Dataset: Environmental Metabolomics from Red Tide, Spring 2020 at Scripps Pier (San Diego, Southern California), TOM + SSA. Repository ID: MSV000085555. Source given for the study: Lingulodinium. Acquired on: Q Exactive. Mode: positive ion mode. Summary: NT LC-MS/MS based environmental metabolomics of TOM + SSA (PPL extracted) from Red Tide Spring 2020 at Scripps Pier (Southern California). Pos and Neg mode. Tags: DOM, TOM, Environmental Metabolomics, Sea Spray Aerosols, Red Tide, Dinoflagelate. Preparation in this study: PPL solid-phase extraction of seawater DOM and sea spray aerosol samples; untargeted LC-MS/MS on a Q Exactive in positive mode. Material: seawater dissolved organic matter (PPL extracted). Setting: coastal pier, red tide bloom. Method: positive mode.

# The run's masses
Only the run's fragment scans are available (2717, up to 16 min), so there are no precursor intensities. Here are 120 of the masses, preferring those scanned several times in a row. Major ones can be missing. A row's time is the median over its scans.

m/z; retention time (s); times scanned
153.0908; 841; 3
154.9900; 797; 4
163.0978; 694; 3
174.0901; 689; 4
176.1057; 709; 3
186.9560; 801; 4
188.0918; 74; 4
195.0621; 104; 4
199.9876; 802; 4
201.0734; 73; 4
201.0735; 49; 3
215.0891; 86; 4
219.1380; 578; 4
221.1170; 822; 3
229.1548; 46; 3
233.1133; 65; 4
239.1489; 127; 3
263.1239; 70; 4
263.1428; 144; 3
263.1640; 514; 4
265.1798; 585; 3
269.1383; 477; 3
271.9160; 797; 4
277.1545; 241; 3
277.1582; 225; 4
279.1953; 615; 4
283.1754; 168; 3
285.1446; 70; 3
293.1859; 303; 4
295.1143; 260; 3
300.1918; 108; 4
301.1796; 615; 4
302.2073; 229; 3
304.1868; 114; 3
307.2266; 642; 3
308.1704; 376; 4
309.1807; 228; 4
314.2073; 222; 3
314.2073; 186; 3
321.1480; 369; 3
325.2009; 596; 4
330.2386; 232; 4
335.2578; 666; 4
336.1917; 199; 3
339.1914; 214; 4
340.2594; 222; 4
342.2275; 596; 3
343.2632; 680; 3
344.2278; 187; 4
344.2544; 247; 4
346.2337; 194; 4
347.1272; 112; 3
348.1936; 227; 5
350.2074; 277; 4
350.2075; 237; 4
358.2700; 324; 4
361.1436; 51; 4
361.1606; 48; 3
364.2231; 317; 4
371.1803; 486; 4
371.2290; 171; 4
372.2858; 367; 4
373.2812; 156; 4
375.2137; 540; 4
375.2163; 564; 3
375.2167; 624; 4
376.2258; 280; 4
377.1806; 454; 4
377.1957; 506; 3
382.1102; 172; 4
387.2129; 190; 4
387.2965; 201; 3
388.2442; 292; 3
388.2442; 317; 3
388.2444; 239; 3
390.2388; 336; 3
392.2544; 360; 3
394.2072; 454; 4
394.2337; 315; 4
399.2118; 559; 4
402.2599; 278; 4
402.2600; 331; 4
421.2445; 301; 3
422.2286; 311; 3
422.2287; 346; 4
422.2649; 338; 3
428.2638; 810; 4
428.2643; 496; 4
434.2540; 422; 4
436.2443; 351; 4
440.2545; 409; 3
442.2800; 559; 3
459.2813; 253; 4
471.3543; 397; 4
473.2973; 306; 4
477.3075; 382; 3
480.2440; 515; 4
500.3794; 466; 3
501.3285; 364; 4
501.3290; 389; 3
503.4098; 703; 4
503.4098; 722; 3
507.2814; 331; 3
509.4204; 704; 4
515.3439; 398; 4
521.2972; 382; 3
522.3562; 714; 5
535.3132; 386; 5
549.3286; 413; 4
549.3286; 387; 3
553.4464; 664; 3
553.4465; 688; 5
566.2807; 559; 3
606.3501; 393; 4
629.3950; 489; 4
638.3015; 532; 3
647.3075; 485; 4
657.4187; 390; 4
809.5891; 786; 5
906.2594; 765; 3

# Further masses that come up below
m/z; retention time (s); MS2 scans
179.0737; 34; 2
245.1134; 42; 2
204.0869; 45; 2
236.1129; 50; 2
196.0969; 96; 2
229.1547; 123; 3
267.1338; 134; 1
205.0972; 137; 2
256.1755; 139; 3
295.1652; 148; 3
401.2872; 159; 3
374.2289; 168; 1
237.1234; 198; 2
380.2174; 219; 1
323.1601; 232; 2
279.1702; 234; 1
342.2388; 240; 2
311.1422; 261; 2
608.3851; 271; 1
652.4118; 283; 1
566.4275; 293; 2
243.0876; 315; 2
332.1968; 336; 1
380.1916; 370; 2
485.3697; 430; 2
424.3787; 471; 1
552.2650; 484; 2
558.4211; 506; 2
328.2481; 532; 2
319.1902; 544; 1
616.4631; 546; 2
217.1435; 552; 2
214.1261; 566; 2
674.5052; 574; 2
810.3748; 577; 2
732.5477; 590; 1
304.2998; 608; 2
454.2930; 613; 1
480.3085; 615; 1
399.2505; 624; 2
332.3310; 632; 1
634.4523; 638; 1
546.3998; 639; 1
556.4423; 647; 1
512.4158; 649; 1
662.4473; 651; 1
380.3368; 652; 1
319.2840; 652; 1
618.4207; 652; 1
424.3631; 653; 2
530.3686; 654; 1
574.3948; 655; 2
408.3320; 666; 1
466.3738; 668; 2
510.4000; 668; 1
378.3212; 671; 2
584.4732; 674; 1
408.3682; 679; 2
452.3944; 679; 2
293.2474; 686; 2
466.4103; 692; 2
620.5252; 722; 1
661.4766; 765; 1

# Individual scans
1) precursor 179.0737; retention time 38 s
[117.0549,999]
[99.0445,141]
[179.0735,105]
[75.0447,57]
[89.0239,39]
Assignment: (4-carboxy-3-hydroxybutyl)-dimethylsulfanium, C[S+](C)CCC(O)CC(=O)O or a close isomer (C7H15O3S, [M]+). Estimated probability 0.96.
Annotated peaks:
- 179.0735: precursor
- 117.0549: C5H9O3+ (C2H6S lost)
- 99.0445: C5H7O2+
- 75.0447: C3H7O2+ (C4H8OS lost)

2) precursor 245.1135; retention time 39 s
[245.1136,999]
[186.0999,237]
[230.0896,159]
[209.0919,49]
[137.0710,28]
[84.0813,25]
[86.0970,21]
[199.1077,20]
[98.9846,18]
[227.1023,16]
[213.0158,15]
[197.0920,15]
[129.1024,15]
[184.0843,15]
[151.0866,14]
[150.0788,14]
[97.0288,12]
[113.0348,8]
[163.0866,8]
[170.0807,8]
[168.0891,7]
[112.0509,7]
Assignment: [M+H]+ of C10H16N2O5, probably Palythine, COC1=C(NCC(=O)O)CC(O)(CO)CC1=N. Estimated probability 0.78. Likely class: Carboxylic acids and derivatives.
Chance of each structure for C10H16N2O5 [M+H]+:
- Palythine, COC1=C(NCC(=O)O)CC(O)(CO)CC1=N (0.78)
- other (0.22)
Annotated peaks:
- 245.1136: precursor
- 230.0896: C9H14N2O5+•
- 227.1023: C10H15N2O4+ (H2O lost)
- 209.0919: C10H13N2O3+ (2 H2O lost)
- 199.1077: C9H15N2O3+ (CH2O2 lost)
- 197.0920: C9H13N2O3+ (CH4O2 lost)
- 151.0866: C8H11N2O+ (C2H6O4 lost)
- 137.0710: C7H9N2O+ (C3H8O4 lost)
- 129.1024: C6H13N2O+ (C4H4O4 lost)
- 97.0288: C5H5O2+ (C5H12N2O3 lost)
- 86.0970: C5H12N+ (C5H5NO5 lost)
- 84.0813: C5H10N+ (C5H7NO5 lost)

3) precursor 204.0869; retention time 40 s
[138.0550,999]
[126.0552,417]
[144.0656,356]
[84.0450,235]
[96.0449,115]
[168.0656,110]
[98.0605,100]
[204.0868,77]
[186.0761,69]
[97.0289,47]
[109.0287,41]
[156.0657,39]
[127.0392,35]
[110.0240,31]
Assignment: [M+H-H2O]+, C8H15NO6, CC(O)=NC1C(O)OC(CO)C(O)C1O, N-acetylglucosamine [level 2] The spectrum does not separate it from N-Acetyl-D-Mannosamine (CC(=O)NC(C=O)C(O)C(O)C(O)CO). Belongs to Organic oxygen compounds / Organooxygen compounds.
Annotated peaks:
- 204.0868: precursor
- 186.0761: C8H12NO4+ (H2O lost)
- 168.0656: C8H10NO3+ (2 H2O lost)
- 144.0656: C6H10NO3+ (C2H4O2 lost)
- 138.0550: C7H8NO2+
- 127.0392: C6H7O3+ (C2H7NO2 lost)
- 126.0552: C6H8NO2+ (C2H6O3 lost)
- 109.0287: C6H5O2+
- 98.0605: C5H8NO+ (C3H6O4 lost)
- 97.0289: C5H5O2+ (C3H9NO3 lost)
- 96.0449: C5H6NO+ (C3H8O4 lost)
- 84.0450: C4H6NO+ (C4H8O4 lost)

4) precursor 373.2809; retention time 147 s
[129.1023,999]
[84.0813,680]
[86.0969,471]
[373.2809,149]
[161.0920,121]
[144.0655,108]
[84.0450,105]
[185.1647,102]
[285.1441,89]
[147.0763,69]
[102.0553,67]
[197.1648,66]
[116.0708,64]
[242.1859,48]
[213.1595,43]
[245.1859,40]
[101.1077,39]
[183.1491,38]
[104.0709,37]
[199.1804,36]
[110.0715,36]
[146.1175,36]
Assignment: Tentatively Lys-Ile-Leu, CCC(C)C(NC(=O)C(N)CCCCN)C(=O)NC(CC(C)C)C(=O)O or a related isomer (C18H36N4O4, [M+H]+). Estimated probability 0.52. Likely class: Polypeptides.
Annotated peaks:
- 373.2809: precursor
- 242.1859: C12H24N3O2+ (C6H13NO2 lost)
- 213.1595: C11H21N2O2+ (C7H16N2O2 lost)
- 197.1648: C11H21N2O+ (C7H16N2O3 lost)
- 185.1647: C10H21N2O+ (C8H16N2O3 lost)
- 161.0920: C6H13N2O3+
- 147.0763: C5H11N2O3+
- 144.0655: C6H10NO3+
- 129.1023: C6H13N2O+
- 116.0708: C5H10NO2+
- 102.0553: C4H8NO2+
- 86.0969: C5H12N+
- 84.0813: C5H10N+
- 84.0450: C4H6NO+

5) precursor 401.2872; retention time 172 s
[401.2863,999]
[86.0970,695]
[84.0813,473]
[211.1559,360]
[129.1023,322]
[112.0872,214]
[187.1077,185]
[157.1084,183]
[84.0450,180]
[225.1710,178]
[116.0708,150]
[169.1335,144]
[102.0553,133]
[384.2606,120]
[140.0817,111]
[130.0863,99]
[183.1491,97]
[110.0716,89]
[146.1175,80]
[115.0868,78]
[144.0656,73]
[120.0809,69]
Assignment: [M+H]+ of C18H36N6O4; probably isoleucylleucylarginine, CCC(C)C(N)C(=O)NC(CC(C)C)C(=O)NC(CCCN=C(N)N)C(=O)O or a near isomer. Estimated probability 0.83. Likely class: Polypeptides.
Annotated peaks:
- 401.2863: precursor
- 384.2606: C18H34N5O4+ (NH3 lost)
- 225.1710: C11H21N4O+ (C7H16N2O3 lost)
- 211.1559: C10H19N4O+ (C8H18N2O3 lost)
- 187.1077: C8H15N2O3+
- 183.1491: C10H19N2O+
- 169.1335: C9H17N2O+
- 157.1084: C6H13N4O+
- 146.1175: C7H16NO2+
- 144.0656: C6H10NO3+
- 140.0817: C6H10N3O+
- 130.0863: C6H12NO2+
- 129.1023: C6H13N2O+
- 116.0708: C5H10NO2+
- 115.0868: C5H11N2O+
- 112.0872: C5H10N3+
- 110.0716: C5H8N3+
- 102.0553: C4H8NO2+
- 86.0970: C5H12N+
- 84.0813: C5H10N+
- 84.0450: C4H6NO+

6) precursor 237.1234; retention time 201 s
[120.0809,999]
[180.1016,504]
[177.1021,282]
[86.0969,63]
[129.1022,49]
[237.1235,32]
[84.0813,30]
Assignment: [M+H]+ of C12H16N2O3; probably methyl (2S)-2-[(2-aminoacetyl)amino]-3-phenylpropanoate, COC(=O)C(Cc1ccccc1)NC(=O)CN or a near isomer. Estimated probability 0.75. Likely class: Carboxylic acids and derivatives.
Annotated peaks:
- 237.1235: precursor
- 180.1016: C10H14NO2+ (C2H3NO lost)
- 177.1021: C10H13N2O+ (C2H4O2 lost)
- 129.1022: C6H13N2O+ (C6H4O2 lost)
- 86.0969: C5H12N+ (C7H5NO3 lost)

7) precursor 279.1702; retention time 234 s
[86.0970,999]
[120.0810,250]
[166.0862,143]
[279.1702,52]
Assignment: Tentatively H-Leu-Phe-OH, CC(C)CC(N)C(=O)NC(Cc1ccccc1)C(=O)O or a related isomer (C15H22N2O3, [M+H]+). Estimated probability 0.53. Likely class: Carboxylic acids and derivatives.
Annotated peaks:
- 279.1702: precursor
- 166.0862: C9H12NO2+ (C6H11NO lost)
- 86.0970: C5H12N+ (C10H11NO3 lost)

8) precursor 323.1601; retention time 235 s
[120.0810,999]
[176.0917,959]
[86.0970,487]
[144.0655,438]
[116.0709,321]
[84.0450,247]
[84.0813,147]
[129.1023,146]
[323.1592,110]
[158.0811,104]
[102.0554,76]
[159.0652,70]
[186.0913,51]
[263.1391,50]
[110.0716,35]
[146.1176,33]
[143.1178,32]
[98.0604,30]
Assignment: [M+H]+ of C16H22N2O5; probably COC(=O)CCC(NC(=O)C(N)Cc1ccccc1)C(=O)OC or a near isomer. Estimated probability 0.70. Likely class: Carboxylic acids and derivatives.
Annotated peaks:
- 323.1592: precursor
- 263.1391: C14H19N2O3+ (C2H4O2 lost)
- 186.0913: C12H12NO+ (C4H11NO4 lost)
- 176.0917: C7H14NO4+ (C9H9NO lost)
- 159.0652: C7H11O4+ (C9H12N2O lost)
- 158.0811: C7H12NO3+ (C9H11NO2 lost)
- 144.0655: C6H10NO3+ (C10H13NO2 lost)
- 129.1023: C6H13N2O+ (C10H10O4 lost)
- 116.0709: C5H10NO2+
- 102.0554: C4H8NO2+
- 86.0970: C5H12N+
- 84.0813: C5H10N+
- 84.0450: C4H6NO+

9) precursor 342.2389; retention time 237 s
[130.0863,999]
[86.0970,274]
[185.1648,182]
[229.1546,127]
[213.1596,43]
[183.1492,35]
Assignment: Tentatively Leu-Ile-Pro, CCC(C)C(NC(=O)C(N)CC(C)C)C(=O)N1CCCC1C(=O)O or a related isomer (C17H31N3O4, [M+H]+). Estimated probability 0.51. Likely class: Carboxylic acids and derivatives.
Annotated peaks:
- 229.1546: C11H21N2O3+ (C6H11NO lost)
- 213.1596: C11H21N2O2+ (C6H11NO2 lost)
- 185.1648: C10H21N2O+ (C7H11NO3 lost)
- 130.0863: C6H12NO2+
- 86.0970: C5H12N+

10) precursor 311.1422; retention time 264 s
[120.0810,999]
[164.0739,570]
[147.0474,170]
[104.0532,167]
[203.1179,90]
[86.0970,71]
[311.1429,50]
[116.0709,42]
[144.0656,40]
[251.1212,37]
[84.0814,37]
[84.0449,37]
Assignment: [M+H]+ of C15H22N2O3S; probably COC(=O)C(CCSC)NC(=O)C(N)Cc1ccccc1 or a near isomer. Estimated probability 0.74. Likely class: Carboxylic acids and derivatives.
Annotated peaks:
- 311.1429: precursor
- 203.1179: C12H15N2O+ (C3H8O2S lost)
- 164.0739: C6H14NO2S+ (C9H9NO lost)
- 147.0474: C6H11O2S+ (C9H12N2O lost)
- 116.0709: C5H10NO2+ (C10H13NOS lost)
- 104.0532: C4H10NS+
- 86.0970: C5H12N+

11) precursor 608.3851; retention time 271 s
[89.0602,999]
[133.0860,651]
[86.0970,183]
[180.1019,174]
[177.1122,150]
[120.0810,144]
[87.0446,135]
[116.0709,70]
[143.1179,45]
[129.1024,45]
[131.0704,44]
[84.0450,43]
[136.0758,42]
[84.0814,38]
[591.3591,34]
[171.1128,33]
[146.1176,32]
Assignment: Tentatively HO-PEG13-OH, OCCOCCOCCOCCOCCOCCOCCOCCOCCOCCOCCOCCOCCO (C26H54O14, [M+NH4]+). Estimated probability 0.51. Likely class: Organooxygen compounds.
Chance of each structure for C26H54O14 [M+NH4]+:
- HO-PEG13-OH, OCCOCCOCCOCCOCCOCCOCCOCCOCCOCCOCCOCCOCCO (0.51)
- other (0.49)
Annotated peaks:
- 180.1019: C10H14NO2+
- 177.1122: C8H17O4+
- 133.0860: C6H13O3+
- 131.0704: C6H11O3+
- 89.0602: C4H9O2+
- 87.0446: C4H7O2+

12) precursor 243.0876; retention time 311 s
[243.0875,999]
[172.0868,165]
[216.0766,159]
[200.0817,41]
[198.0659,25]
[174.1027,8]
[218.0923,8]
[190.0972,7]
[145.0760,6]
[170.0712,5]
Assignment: C12H10N4O2, seen as [M+H]+. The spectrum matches lumichrome, Cc1cc2nc3[nH]c(=O)[nH]c(=O)c3nc2cc1C (MSI level 2). (Organoheterocyclic compounds / Pteridines and derivatives).
Annotated peaks:
- 243.0875: precursor
- 216.0766: C11H10N3O2+ (HCN lost)
- 200.0817: C11H10N3O+ (HNCO lost)
- 198.0659: C11H8N3O+ (CH3NO lost)
- 172.0868: C10H10N3+ (C2HNO2 lost)

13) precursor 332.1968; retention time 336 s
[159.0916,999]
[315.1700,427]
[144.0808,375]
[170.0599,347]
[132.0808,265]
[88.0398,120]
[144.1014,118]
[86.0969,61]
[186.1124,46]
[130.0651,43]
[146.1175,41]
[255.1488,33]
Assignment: [M+H]+ of C18H25N3O3; probably COC(=O)C(CC(C)C)NC(=O)C(N)Cc1c[nH]c2ccccc12 or a near isomer. Estimated probability 0.74. Likely class: Carboxylic acids and derivatives.
Annotated peaks:
- 315.1700: C18H23N2O3+ (NH3 lost)
- 186.1124: C9H16NO3+ (C9H10N2 lost)
- 170.0599: C11H8NO+ (C7H18N2O2 lost)
- 159.0916: C10H11N2+ (C8H15NO3 lost)
- 146.1175: C7H16NO2+ (C11H10N2O lost)
- 144.1014: C7H14NO2+ (C11H12N2O lost)
- 144.0808: C10H10N+ (C8H16N2O3 lost)
- 132.0808: C9H10N+
- 130.0651: C9H8N+
- 88.0398: C3H6NO2+
- 86.0969: C5H12N+

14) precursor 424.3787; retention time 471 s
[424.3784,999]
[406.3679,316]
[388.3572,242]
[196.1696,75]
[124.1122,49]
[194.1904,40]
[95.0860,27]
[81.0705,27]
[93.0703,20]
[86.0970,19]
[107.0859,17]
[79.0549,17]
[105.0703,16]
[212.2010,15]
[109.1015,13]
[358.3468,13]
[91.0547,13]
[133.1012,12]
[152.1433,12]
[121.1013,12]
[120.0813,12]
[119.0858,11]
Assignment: Probably Cer 26:2;O2, C26H49NO3, as [M+H]+. Estimated probability 0.76.
Annotated peaks:
- 424.3784: precursor
- 406.3679: C26H48NO2+ (H2O lost)
- 388.3572: C26H46NO+ (2 H2O lost)
- 358.3468: C25H44N+
- 212.2010: C13H26NO+
- 196.1696: C12H22NO+
- 194.1904: C13H24N+
- 124.1122: C8H14N+
- 109.1015: C8H13+
- 107.0859: C8H11+
- 105.0703: C8H9+
- 95.0860: C7H11+
- 93.0703: C7H9+
- 91.0547: C7H7+
- 86.0970: C5H12N+
- 81.0705: C6H9+
- 79.0549: C6H7+

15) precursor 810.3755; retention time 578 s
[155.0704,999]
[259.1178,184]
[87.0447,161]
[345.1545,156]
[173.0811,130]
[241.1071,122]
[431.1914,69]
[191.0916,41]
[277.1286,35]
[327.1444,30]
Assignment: [M+NH4]+ of C36H56O19, probably CC(O)CC(=O)OC(C)CC(=O)OC(C)CC(=O)OC(C)CC(=O)OC(C)CC(=O)OC(C)CC(=O)OC(C)CC(=O)OC(C)CC(=O)OC(C)CC(=O)O. Estimated probability 0.75. Likely class: Carboxylic acids and derivatives.
Chance of each structure for C36H56O19 [M+NH4]+:
- CC(O)CC(=O)OC(C)CC(=O)OC(C)CC(=O)OC(C)CC(=O)OC(C)CC(=O)OC(C)CC(=O)OC(C)CC(=O)OC(C)CC(=O)OC(C)CC(=O)O (0.75)
- other (0.25)
Annotated peaks:
- 431.1914: C20H31O10+
- 345.1545: C16H25O8+
- 259.1178: C12H19O6+
- 241.1071: C12H17O5+
- 191.0916: C8H15O5+
- 173.0811: C8H13O4+
- 155.0704: C8H11O3+
- 87.0447: C4H7O2+

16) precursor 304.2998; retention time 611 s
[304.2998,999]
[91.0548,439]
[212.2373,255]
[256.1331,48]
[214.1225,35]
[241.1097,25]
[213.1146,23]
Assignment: Benzododecinium, CCCCCCCCCCCC[N+](C)(C)Cc1ccccc1 or a close isomer (C21H38N, [M]+). Estimated probability 0.94. Likely class: Benzene and substituted derivatives.
Annotated peaks:
- 304.2998: precursor
- 212.2373: C14H30N+ (C7H8 lost)
- 91.0548: C7H7+

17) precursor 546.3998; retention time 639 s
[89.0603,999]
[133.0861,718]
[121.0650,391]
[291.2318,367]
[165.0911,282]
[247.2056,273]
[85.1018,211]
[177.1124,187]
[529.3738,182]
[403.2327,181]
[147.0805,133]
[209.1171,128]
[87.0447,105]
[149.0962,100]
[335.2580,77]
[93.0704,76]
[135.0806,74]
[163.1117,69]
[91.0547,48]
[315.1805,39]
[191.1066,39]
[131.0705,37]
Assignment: Tentatively CCCCCCCCCc1ccc(OCCOCCOCCOCCOCCOCCOCCO)cc1 or a related isomer (C29H52O8, [M+NH4]+). Estimated probability 0.52. Likely class: Benzene and substituted derivatives.
Chance of each structure for C29H52O8 [M+NH4]+:
- CCCCCCCCCc1ccc(OCCOCCOCCOCCOCCOCCOCCO)cc1 (0.22)
- CCCCCCC(C)(C)c1ccc(OCCOCCOCCOCCOCCOCCOCCO)cc1 (0.18)
- other (0.60)
Annotated peaks:
- 529.3738: C29H53O8+ (NH3 lost)
- 403.2327: C20H35O8+ (C9H21N lost)
- 291.2318: C19H31O2+
- 247.2056: C17H27O+
- 209.1171: C12H17O3+
- 165.0911: C10H13O2+
- 163.1117: C11H15O+
- 149.0962: C10H13O+
- 147.0805: C10H11O+
- 135.0806: C9H11O+
- 121.0650: C8H9O+
- 93.0704: C7H9+
- 91.0547: C7H7+
- 87.0447: C4H7O2+
- 85.1018: C6H13+

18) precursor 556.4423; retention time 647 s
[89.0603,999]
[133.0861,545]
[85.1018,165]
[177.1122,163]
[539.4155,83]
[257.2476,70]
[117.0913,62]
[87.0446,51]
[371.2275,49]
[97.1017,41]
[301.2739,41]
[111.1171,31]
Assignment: Tentatively Octaethylene glycol monododecyl ether, CCCCCCCCCCCCOCCOCCOCCOCCOCCOCCOCCOCCO or a related isomer (C28H58O9, [M+NH4]+). Estimated probability 0.58. Likely class: Organooxygen compounds.
Annotated peaks:
- 539.4155: C28H59O9+ (NH3 lost)
- 371.2275: C16H35O9+ (C12H27N lost)
- 301.2739: C18H37O3+
- 257.2476: C16H33O2+
- 177.1122: C8H17O4+
- 133.0861: C6H13O3+
- 117.0913: C6H13O2+
- 97.1017: C7H13+
- 89.0603: C4H9O2+
- 87.0446: C4H7O2+
- 85.1018: C6H13+

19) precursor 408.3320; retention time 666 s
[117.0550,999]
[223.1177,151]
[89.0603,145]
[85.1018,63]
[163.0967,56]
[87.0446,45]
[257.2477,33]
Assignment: [M+NH4]+ of C21H42O6; probably methyl 2-[2-[2-(2-dodecoxyethoxy)ethoxy]ethoxy]acetate, CCCCCCCCCCCCOCCOCCOCCOCC(=O)OC or a near isomer. Estimated probability 0.73. Likely class: Carboxylic acids and derivatives.
Annotated peaks:
- 223.1177: C9H19O6+ (C12H27N lost)
- 163.0967: C7H15O4+
- 117.0550: C5H9O3+
- 87.0446: C4H7O2+
- 85.1018: C6H13+

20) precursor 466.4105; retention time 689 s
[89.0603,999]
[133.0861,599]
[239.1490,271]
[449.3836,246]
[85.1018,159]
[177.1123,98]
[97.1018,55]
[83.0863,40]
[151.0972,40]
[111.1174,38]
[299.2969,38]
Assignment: Tentatively CCCCCCCCCCCCCCCOCCOCCOCCOCCOCCO or a related isomer (C25H52O6, [M+NH4]+). Estimated probability 0.54. Likely class: Organooxygen compounds.
Annotated peaks:
- 449.3836: C25H53O6+ (NH3 lost)
- 239.1490: C10H23O6+
- 97.1018: C7H13+
- 85.1018: C6H13+
- 83.0863: C6H11+

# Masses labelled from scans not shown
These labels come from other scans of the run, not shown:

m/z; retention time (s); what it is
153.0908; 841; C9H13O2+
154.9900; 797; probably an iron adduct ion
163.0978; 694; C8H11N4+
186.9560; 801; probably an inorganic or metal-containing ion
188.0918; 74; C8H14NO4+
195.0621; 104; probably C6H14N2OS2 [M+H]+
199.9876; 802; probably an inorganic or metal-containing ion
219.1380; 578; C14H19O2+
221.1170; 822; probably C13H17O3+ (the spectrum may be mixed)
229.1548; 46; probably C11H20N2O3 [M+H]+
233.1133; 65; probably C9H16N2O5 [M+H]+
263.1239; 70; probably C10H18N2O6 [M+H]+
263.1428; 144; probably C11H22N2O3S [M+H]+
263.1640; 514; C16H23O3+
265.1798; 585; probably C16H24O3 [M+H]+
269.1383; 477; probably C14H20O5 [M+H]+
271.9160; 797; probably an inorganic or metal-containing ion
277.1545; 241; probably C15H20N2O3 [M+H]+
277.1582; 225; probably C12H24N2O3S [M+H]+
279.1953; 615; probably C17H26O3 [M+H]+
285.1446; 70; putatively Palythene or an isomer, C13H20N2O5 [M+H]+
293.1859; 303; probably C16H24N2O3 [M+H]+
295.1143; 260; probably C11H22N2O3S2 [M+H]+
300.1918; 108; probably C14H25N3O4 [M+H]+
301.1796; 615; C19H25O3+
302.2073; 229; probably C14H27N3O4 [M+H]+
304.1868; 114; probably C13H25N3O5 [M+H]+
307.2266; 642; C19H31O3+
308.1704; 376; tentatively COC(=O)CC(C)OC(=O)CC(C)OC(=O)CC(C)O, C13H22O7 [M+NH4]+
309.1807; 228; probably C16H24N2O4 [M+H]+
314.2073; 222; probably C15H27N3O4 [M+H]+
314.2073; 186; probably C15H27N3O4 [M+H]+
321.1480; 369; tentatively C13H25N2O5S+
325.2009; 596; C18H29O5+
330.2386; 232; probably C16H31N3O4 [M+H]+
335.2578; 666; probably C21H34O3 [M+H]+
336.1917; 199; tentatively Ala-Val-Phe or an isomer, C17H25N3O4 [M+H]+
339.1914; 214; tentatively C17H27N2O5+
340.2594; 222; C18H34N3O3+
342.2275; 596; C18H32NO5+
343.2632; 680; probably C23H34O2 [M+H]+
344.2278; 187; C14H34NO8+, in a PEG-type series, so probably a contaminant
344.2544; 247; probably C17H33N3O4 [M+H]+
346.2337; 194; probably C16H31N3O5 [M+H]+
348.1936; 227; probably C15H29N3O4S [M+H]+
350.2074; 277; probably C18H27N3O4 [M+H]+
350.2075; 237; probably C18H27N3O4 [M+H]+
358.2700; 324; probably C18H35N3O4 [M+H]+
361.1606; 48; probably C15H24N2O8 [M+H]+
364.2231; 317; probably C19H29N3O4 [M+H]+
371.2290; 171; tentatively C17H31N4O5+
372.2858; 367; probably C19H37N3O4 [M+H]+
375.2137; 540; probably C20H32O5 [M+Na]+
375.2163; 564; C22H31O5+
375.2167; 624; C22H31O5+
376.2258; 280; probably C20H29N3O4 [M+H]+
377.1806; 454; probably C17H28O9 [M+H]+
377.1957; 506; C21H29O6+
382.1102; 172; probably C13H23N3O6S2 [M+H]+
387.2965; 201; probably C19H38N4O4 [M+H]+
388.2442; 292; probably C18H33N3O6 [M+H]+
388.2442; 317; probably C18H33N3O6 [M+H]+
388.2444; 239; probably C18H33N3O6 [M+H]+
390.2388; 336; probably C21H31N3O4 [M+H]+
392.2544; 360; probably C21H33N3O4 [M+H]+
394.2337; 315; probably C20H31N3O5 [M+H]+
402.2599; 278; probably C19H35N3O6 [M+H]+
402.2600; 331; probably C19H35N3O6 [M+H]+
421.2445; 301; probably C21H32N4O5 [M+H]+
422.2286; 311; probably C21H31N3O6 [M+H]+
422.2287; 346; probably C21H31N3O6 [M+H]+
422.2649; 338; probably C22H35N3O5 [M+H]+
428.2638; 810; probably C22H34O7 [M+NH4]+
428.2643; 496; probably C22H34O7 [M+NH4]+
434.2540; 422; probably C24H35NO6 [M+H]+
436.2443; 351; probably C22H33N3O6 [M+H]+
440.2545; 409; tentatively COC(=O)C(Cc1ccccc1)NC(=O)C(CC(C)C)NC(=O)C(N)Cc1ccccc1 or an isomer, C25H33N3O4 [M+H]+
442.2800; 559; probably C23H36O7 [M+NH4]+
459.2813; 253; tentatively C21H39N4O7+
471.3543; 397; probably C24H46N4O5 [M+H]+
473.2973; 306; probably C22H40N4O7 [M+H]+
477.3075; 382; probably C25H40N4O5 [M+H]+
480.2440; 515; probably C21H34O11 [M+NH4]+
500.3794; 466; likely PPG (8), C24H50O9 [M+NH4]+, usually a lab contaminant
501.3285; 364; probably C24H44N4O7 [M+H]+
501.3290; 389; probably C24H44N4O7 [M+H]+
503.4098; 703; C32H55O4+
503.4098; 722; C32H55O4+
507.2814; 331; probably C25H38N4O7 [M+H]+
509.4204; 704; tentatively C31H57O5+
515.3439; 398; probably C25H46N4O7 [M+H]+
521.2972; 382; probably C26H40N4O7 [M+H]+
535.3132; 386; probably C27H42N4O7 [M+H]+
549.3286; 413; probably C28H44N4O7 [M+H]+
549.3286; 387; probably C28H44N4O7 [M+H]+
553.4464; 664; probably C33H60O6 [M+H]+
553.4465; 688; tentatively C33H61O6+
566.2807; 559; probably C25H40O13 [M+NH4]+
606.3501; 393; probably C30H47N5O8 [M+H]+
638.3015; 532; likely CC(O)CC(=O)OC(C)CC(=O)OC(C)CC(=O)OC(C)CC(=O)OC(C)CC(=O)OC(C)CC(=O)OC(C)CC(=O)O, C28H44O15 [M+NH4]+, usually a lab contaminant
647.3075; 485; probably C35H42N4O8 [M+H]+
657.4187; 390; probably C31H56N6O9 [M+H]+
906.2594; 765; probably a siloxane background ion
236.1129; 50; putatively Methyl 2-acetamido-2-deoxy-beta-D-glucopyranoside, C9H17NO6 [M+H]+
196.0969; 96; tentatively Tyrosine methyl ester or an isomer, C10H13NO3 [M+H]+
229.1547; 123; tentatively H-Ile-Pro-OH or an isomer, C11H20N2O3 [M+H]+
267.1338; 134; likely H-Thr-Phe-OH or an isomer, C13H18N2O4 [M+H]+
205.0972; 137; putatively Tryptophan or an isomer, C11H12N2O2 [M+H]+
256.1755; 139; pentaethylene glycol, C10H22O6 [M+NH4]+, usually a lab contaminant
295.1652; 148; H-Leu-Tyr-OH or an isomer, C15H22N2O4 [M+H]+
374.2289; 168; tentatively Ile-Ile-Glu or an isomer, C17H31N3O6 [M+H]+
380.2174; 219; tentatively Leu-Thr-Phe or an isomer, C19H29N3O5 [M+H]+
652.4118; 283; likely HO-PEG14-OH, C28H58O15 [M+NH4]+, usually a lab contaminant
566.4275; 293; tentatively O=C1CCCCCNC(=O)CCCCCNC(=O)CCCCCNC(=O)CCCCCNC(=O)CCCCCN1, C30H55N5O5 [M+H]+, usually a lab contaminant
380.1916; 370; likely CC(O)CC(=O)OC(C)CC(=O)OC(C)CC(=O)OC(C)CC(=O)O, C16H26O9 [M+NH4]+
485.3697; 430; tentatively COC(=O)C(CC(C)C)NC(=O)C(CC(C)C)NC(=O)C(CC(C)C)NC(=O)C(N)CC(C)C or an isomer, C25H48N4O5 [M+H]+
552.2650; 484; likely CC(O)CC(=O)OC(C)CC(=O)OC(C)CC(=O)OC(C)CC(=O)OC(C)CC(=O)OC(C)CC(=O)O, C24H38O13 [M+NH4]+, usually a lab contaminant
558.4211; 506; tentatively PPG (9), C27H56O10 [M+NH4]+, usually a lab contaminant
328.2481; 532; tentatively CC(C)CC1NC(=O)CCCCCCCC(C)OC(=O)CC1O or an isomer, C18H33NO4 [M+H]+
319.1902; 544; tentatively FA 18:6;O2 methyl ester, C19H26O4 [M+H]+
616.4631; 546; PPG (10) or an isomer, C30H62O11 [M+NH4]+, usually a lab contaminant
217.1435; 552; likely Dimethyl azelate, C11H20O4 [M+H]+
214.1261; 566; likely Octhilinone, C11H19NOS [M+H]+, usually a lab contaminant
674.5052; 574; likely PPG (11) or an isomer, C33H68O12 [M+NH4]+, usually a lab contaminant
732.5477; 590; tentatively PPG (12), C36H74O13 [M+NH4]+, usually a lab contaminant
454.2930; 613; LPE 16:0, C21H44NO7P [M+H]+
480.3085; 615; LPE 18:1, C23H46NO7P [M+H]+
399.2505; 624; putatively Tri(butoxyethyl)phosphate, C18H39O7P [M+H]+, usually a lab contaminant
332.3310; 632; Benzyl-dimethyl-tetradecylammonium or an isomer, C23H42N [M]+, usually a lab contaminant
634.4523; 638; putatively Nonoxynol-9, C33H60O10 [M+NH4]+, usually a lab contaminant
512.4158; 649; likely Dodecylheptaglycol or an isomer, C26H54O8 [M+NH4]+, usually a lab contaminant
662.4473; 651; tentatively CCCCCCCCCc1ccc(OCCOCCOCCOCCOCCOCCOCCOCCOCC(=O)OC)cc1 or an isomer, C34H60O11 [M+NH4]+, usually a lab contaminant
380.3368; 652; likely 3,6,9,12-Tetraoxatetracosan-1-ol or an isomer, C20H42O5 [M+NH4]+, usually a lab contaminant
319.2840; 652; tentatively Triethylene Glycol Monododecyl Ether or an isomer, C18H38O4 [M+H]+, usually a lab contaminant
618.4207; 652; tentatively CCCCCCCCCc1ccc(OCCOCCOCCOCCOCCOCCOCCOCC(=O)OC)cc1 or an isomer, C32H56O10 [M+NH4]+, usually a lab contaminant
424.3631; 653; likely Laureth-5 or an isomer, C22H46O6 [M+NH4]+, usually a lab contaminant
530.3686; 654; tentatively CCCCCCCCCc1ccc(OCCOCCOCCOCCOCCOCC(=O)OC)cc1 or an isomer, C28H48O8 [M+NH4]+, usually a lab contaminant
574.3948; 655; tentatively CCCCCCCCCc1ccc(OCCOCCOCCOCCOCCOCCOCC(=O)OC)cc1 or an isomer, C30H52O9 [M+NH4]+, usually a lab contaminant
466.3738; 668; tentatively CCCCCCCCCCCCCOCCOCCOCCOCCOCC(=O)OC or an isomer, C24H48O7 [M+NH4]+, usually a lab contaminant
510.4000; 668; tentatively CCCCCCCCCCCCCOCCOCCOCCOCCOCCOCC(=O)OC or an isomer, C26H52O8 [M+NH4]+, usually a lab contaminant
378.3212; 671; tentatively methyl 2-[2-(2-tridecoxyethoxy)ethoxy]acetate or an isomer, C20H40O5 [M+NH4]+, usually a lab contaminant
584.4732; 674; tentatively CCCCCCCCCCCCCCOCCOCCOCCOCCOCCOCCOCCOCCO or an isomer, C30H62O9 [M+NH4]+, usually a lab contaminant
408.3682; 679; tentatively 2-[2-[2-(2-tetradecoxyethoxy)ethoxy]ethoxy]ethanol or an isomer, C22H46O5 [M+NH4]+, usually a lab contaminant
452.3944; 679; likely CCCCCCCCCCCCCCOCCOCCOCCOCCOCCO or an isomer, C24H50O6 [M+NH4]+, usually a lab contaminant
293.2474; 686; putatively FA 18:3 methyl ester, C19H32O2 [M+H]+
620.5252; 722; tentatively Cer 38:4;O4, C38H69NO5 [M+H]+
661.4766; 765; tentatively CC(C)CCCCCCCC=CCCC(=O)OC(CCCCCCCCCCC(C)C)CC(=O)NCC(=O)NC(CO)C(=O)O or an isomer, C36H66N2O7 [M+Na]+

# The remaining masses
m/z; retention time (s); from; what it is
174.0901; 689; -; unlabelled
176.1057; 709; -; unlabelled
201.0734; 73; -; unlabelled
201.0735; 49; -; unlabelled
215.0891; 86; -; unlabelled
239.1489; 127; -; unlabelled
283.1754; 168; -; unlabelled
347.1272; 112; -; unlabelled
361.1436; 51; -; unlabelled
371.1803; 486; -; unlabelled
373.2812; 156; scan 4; tentatively Lys-Ile-Leu or an isomer, C18H36N4O4 [M+H]+
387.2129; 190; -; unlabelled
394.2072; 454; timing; probably [M+NH4]+ of the molecule that gives 377.1806 (C17H28O9)
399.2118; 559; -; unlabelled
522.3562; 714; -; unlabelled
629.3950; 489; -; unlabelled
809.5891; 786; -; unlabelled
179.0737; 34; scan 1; (4-carboxy-3-hydroxybutyl)-dimethylsulfanium or an isomer, C7H15O3S [M]+
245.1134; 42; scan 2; likely Palythine, C10H16N2O5 [M+H]+
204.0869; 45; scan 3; putatively N-acetylglucosamine or an isomer, C8H15NO6 [M+H-H2O]+
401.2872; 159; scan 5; likely isoleucylleucylarginine or an isomer, C18H36N6O4 [M+H]+
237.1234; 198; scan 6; likely methyl (2S)-2-[(2-aminoacetyl)amino]-3-phenylpropanoate or an isomer, C12H16N2O3 [M+H]+
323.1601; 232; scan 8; likely COC(=O)CCC(NC(=O)C(N)Cc1ccccc1)C(=O)OC or an isomer, C16H22N2O5 [M+H]+
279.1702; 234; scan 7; tentatively H-Leu-Phe-OH or an isomer, C15H22N2O3 [M+H]+
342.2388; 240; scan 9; tentatively Leu-Ile-Pro or an isomer, C17H31N3O4 [M+H]+
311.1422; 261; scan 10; likely COC(=O)C(CCSC)NC(=O)C(N)Cc1ccccc1 or an isomer, C15H22N2O3S [M+H]+
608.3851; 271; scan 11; tentatively HO-PEG13-OH, C26H54O14 [M+NH4]+, usually a lab contaminant
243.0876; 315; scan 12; putatively lumichrome, C12H10N4O2 [M+H]+
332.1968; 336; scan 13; likely COC(=O)C(CC(C)C)NC(=O)C(N)Cc1c[nH]c2ccccc12 or an isomer, C18H25N3O3 [M+H]+
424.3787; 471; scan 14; likely Cer 26:2;O2, C26H49NO3 [M+H]+
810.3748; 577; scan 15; likely CC(O)CC(=O)OC(C)CC(=O)OC(C)CC(=O)OC(C)CC(=O)OC(C)CC(=O)OC(C)CC(=O)OC(C)CC(=O)OC(C)CC(=O)OC(C)CC(=O)O, C36H56O19 [M+NH4]+, usually a lab contaminant
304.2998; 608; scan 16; Benzododecinium or an isomer, C21H38N [M]+, usually a lab contaminant
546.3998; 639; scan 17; tentatively CCCCCCCCCc1ccc(OCCOCCOCCOCCOCCOCCOCCO)cc1 or an isomer, C29H52O8 [M+NH4]+, usually a lab contaminant
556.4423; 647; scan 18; tentatively Octaethylene glycol monododecyl ether or an isomer, C28H58O9 [M+NH4]+, usually a lab contaminant
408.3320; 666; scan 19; likely methyl 2-[2-[2-(2-dodecoxyethoxy)ethoxy]ethoxy]acetate or an isomer, C21H42O6 [M+NH4]+, usually a lab contaminant
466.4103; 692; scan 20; tentatively CCCCCCCCCCCCCCCOCCOCCOCCOCCOCCO or an isomer, C25H52O6 [M+NH4]+, usually a lab contaminant

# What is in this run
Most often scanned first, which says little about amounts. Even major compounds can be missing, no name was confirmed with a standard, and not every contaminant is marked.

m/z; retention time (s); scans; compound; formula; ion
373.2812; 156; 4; tentatively Lys-Ile-Leu or an isomer; C18H36N4O4; [M+H]+
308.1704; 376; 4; tentatively COC(=O)CC(C)OC(=O)CC(C)OC(=O)CC(C)O; C13H22O7; [M+NH4]+
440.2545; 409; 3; tentatively COC(=O)C(Cc1ccccc1)NC(=O)C(CC(C)C)NC(=O)C(N)Cc1ccccc1 or an isomer; C25H33N3O4; [M+H]+
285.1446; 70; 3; putatively Palythene or an isomer; C13H20N2O5; [M+H]+
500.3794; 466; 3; likely PPG (8), usually a lab contaminant; C24H50O9; [M+NH4]+
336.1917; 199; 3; tentatively Ala-Val-Phe or an isomer; C17H25N3O4; [M+H]+
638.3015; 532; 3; likely CC(O)CC(=O)OC(C)CC(=O)OC(C)CC(=O)OC(C)CC(=O)OC(C)CC(=O)OC(C)CC(=O)OC(C)CC(=O)O, usually a lab contaminant; C28H44O15; [M+NH4]+
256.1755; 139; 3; pentaethylene glycol, usually a lab contaminant; C10H22O6; [M+NH4]+
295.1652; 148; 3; H-Leu-Tyr-OH or an isomer; C15H22N2O4; [M+H]+
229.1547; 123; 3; tentatively H-Ile-Pro-OH or an isomer; C11H20N2O3; [M+H]+
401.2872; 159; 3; likely isoleucylleucylarginine or an isomer; C18H36N6O4; [M+H]+
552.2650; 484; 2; likely CC(O)CC(=O)OC(C)CC(=O)OC(C)CC(=O)OC(C)CC(=O)OC(C)CC(=O)OC(C)CC(=O)O, usually a lab contaminant; C24H38O13; [M+NH4]+
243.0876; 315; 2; putatively lumichrome; C12H10N4O2; [M+H]+
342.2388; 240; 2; tentatively Leu-Ile-Pro or an isomer; C17H31N3O4; [M+H]+
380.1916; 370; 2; likely CC(O)CC(=O)OC(C)CC(=O)OC(C)CC(=O)OC(C)CC(=O)O; C16H26O9; [M+NH4]+
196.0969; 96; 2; tentatively Tyrosine methyl ester or an isomer; C10H13NO3; [M+H]+
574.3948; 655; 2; tentatively CCCCCCCCCc1ccc(OCCOCCOCCOCCOCCOCCOCC(=O)OC)cc1 or an isomer, usually a lab contaminant; C30H52O9; [M+NH4]+
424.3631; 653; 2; likely Laureth-5 or an isomer, usually a lab contaminant; C22H46O6; [M+NH4]+
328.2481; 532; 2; tentatively CC(C)CC1NC(=O)CCCCCCCC(C)OC(=O)CC1O or an isomer; C18H33NO4; [M+H]+
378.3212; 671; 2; tentatively methyl 2-[2-(2-tridecoxyethoxy)ethoxy]acetate or an isomer, usually a lab contaminant; C20H40O5; [M+NH4]+
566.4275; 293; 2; tentatively O=C1CCCCCNC(=O)CCCCCNC(=O)CCCCCNC(=O)CCCCCNC(=O)CCCCCN1, usually a lab contaminant; C30H55N5O5; [M+H]+
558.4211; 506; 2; tentatively PPG (9), usually a lab contaminant; C27H56O10; [M+NH4]+
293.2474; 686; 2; putatively FA 18:3 methyl ester; C19H32O2; [M+H]+
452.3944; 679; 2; likely CCCCCCCCCCCCCCOCCOCCOCCOCCOCCO or an isomer, usually a lab contaminant; C24H50O6; [M+NH4]+
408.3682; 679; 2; tentatively 2-[2-[2-(2-tetradecoxyethoxy)ethoxy]ethoxy]ethanol or an isomer, usually a lab contaminant; C22H46O5; [M+NH4]+
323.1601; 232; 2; likely COC(=O)CCC(NC(=O)C(N)Cc1ccccc1)C(=O)OC or an isomer; C16H22N2O5; [M+H]+
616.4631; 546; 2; PPG (10) or an isomer, usually a lab contaminant; C30H62O11; [M+NH4]+
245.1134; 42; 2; likely Palythine; C10H16N2O5; [M+H]+
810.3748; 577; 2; likely CC(O)CC(=O)OC(C)CC(=O)OC(C)CC(=O)OC(C)CC(=O)OC(C)CC(=O)OC(C)CC(=O)OC(C)CC(=O)OC(C)CC(=O)OC(C)CC(=O)O, usually a lab contaminant; C36H56O19; [M+NH4]+
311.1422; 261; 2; likely COC(=O)C(CCSC)NC(=O)C(N)Cc1ccccc1 or an isomer; C15H22N2O3S; [M+H]+
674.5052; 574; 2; likely PPG (11) or an isomer, usually a lab contaminant; C33H68O12; [M+NH4]+
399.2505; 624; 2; putatively Tri(butoxyethyl)phosphate, usually a lab contaminant; C18H39O7P; [M+H]+
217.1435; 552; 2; likely Dimethyl azelate; C11H20O4; [M+H]+
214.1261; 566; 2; likely Octhilinone, usually a lab contaminant; C11H19NOS; [M+H]+
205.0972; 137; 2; putatively Tryptophan or an isomer; C11H12N2O2; [M+H]+
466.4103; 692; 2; tentatively CCCCCCCCCCCCCCCOCCOCCOCCOCCOCCO or an isomer, usually a lab contaminant; C25H52O6; [M+NH4]+
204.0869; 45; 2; putatively N-acetylglucosamine or an isomer; C8H15NO6; [M+H-H2O]+
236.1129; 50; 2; putatively Methyl 2-acetamido-2-deoxy-beta-D-glucopyranoside; C9H17NO6; [M+H]+
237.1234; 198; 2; likely methyl (2S)-2-[(2-aminoacetyl)amino]-3-phenylpropanoate or an isomer; C12H16N2O3; [M+H]+
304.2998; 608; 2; Benzododecinium or an isomer, usually a lab contaminant; C21H38N; [M]+
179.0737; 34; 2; (4-carboxy-3-hydroxybutyl)-dimethylsulfanium or an isomer; C7H15O3S; [M]+
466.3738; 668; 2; tentatively CCCCCCCCCCCCCOCCOCCOCCOCCOCC(=O)OC or an isomer, usually a lab contaminant; C24H48O7; [M+NH4]+
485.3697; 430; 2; tentatively COC(=O)C(CC(C)C)NC(=O)C(CC(C)C)NC(=O)C(CC(C)C)NC(=O)C(N)CC(C)C or an isomer; C25H48N4O5; [M+H]+
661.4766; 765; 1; tentatively CC(C)CCCCCCCC=CCCC(=O)OC(CCCCCCCCCCC(C)C)CC(=O)NCC(=O)NC(CO)C(=O)O or an isomer; C36H66N2O7; [M+Na]+
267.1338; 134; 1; likely H-Thr-Phe-OH or an isomer; C13H18N2O4; [M+H]+
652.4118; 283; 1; likely HO-PEG14-OH, usually a lab contaminant; C28H58O15; [M+NH4]+
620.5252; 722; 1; tentatively Cer 38:4;O4; C38H69NO5; [M+H]+
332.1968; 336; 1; likely COC(=O)C(CC(C)C)NC(=O)C(N)Cc1c[nH]c2ccccc12 or an isomer; C18H25N3O3; [M+H]+
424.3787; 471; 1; likely Cer 26:2;O2; C26H49NO3; [M+H]+
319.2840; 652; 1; tentatively Triethylene Glycol Monododecyl Ether or an isomer, usually a lab contaminant; C18H38O4; [M+H]+
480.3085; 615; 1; LPE 18:1; C23H46NO7P; [M+H]+
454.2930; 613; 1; LPE 16:0; C21H44NO7P; [M+H]+
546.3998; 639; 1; tentatively CCCCCCCCCc1ccc(OCCOCCOCCOCCOCCOCCOCCO)cc1 or an isomer, usually a lab contaminant; C29H52O8; [M+NH4]+
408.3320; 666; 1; likely methyl 2-[2-[2-(2-dodecoxyethoxy)ethoxy]ethoxy]acetate or an isomer, usually a lab contaminant; C21H42O6; [M+NH4]+
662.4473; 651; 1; tentatively CCCCCCCCCc1ccc(OCCOCCOCCOCCOCCOCCOCCOCCOCC(=O)OC)cc1 or an isomer, usually a lab contaminant; C34H60O11; [M+NH4]+
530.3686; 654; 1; tentatively CCCCCCCCCc1ccc(OCCOCCOCCOCCOCCOCC(=O)OC)cc1 or an isomer, usually a lab contaminant; C28H48O8; [M+NH4]+
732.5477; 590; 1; tentatively PPG (12), usually a lab contaminant; C36H74O13; [M+NH4]+
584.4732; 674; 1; tentatively CCCCCCCCCCCCCCOCCOCCOCCOCCOCCOCCOCCOCCO or an isomer, usually a lab contaminant; C30H62O9; [M+NH4]+
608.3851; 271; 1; tentatively HO-PEG13-OH, usually a lab contaminant; C26H54O14; [M+NH4]+
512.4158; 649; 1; likely Dodecylheptaglycol or an isomer, usually a lab contaminant; C26H54O8; [M+NH4]+
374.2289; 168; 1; tentatively Ile-Ile-Glu or an isomer; C17H31N3O6; [M+H]+
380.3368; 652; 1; likely 3,6,9,12-Tetraoxatetracosan-1-ol or an isomer, usually a lab contaminant; C20H42O5; [M+NH4]+
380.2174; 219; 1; tentatively Leu-Thr-Phe or an isomer; C19H29N3O5; [M+H]+
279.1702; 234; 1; tentatively H-Leu-Phe-OH or an isomer; C15H22N2O3; [M+H]+
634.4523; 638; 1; putatively Nonoxynol-9, usually a lab contaminant; C33H60O10; [M+NH4]+
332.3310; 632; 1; Benzyl-dimethyl-tetradecylammonium or an isomer, usually a lab contaminant; C23H42N; [M]+
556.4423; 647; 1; tentatively Octaethylene glycol monododecyl ether or an isomer, usually a lab contaminant; C28H58O9; [M+NH4]+
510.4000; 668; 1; tentatively CCCCCCCCCCCCCOCCOCCOCCOCCOCCOCC(=O)OC or an isomer, usually a lab contaminant; C26H52O8; [M+NH4]+
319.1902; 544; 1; tentatively FA 18:6;O2 methyl ester; C19H26O4; [M+H]+
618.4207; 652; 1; tentatively CCCCCCCCCc1ccc(OCCOCCOCCOCCOCCOCCOCCOCC(=O)OC)cc1 or an isomer, usually a lab contaminant; C32H56O10; [M+NH4]+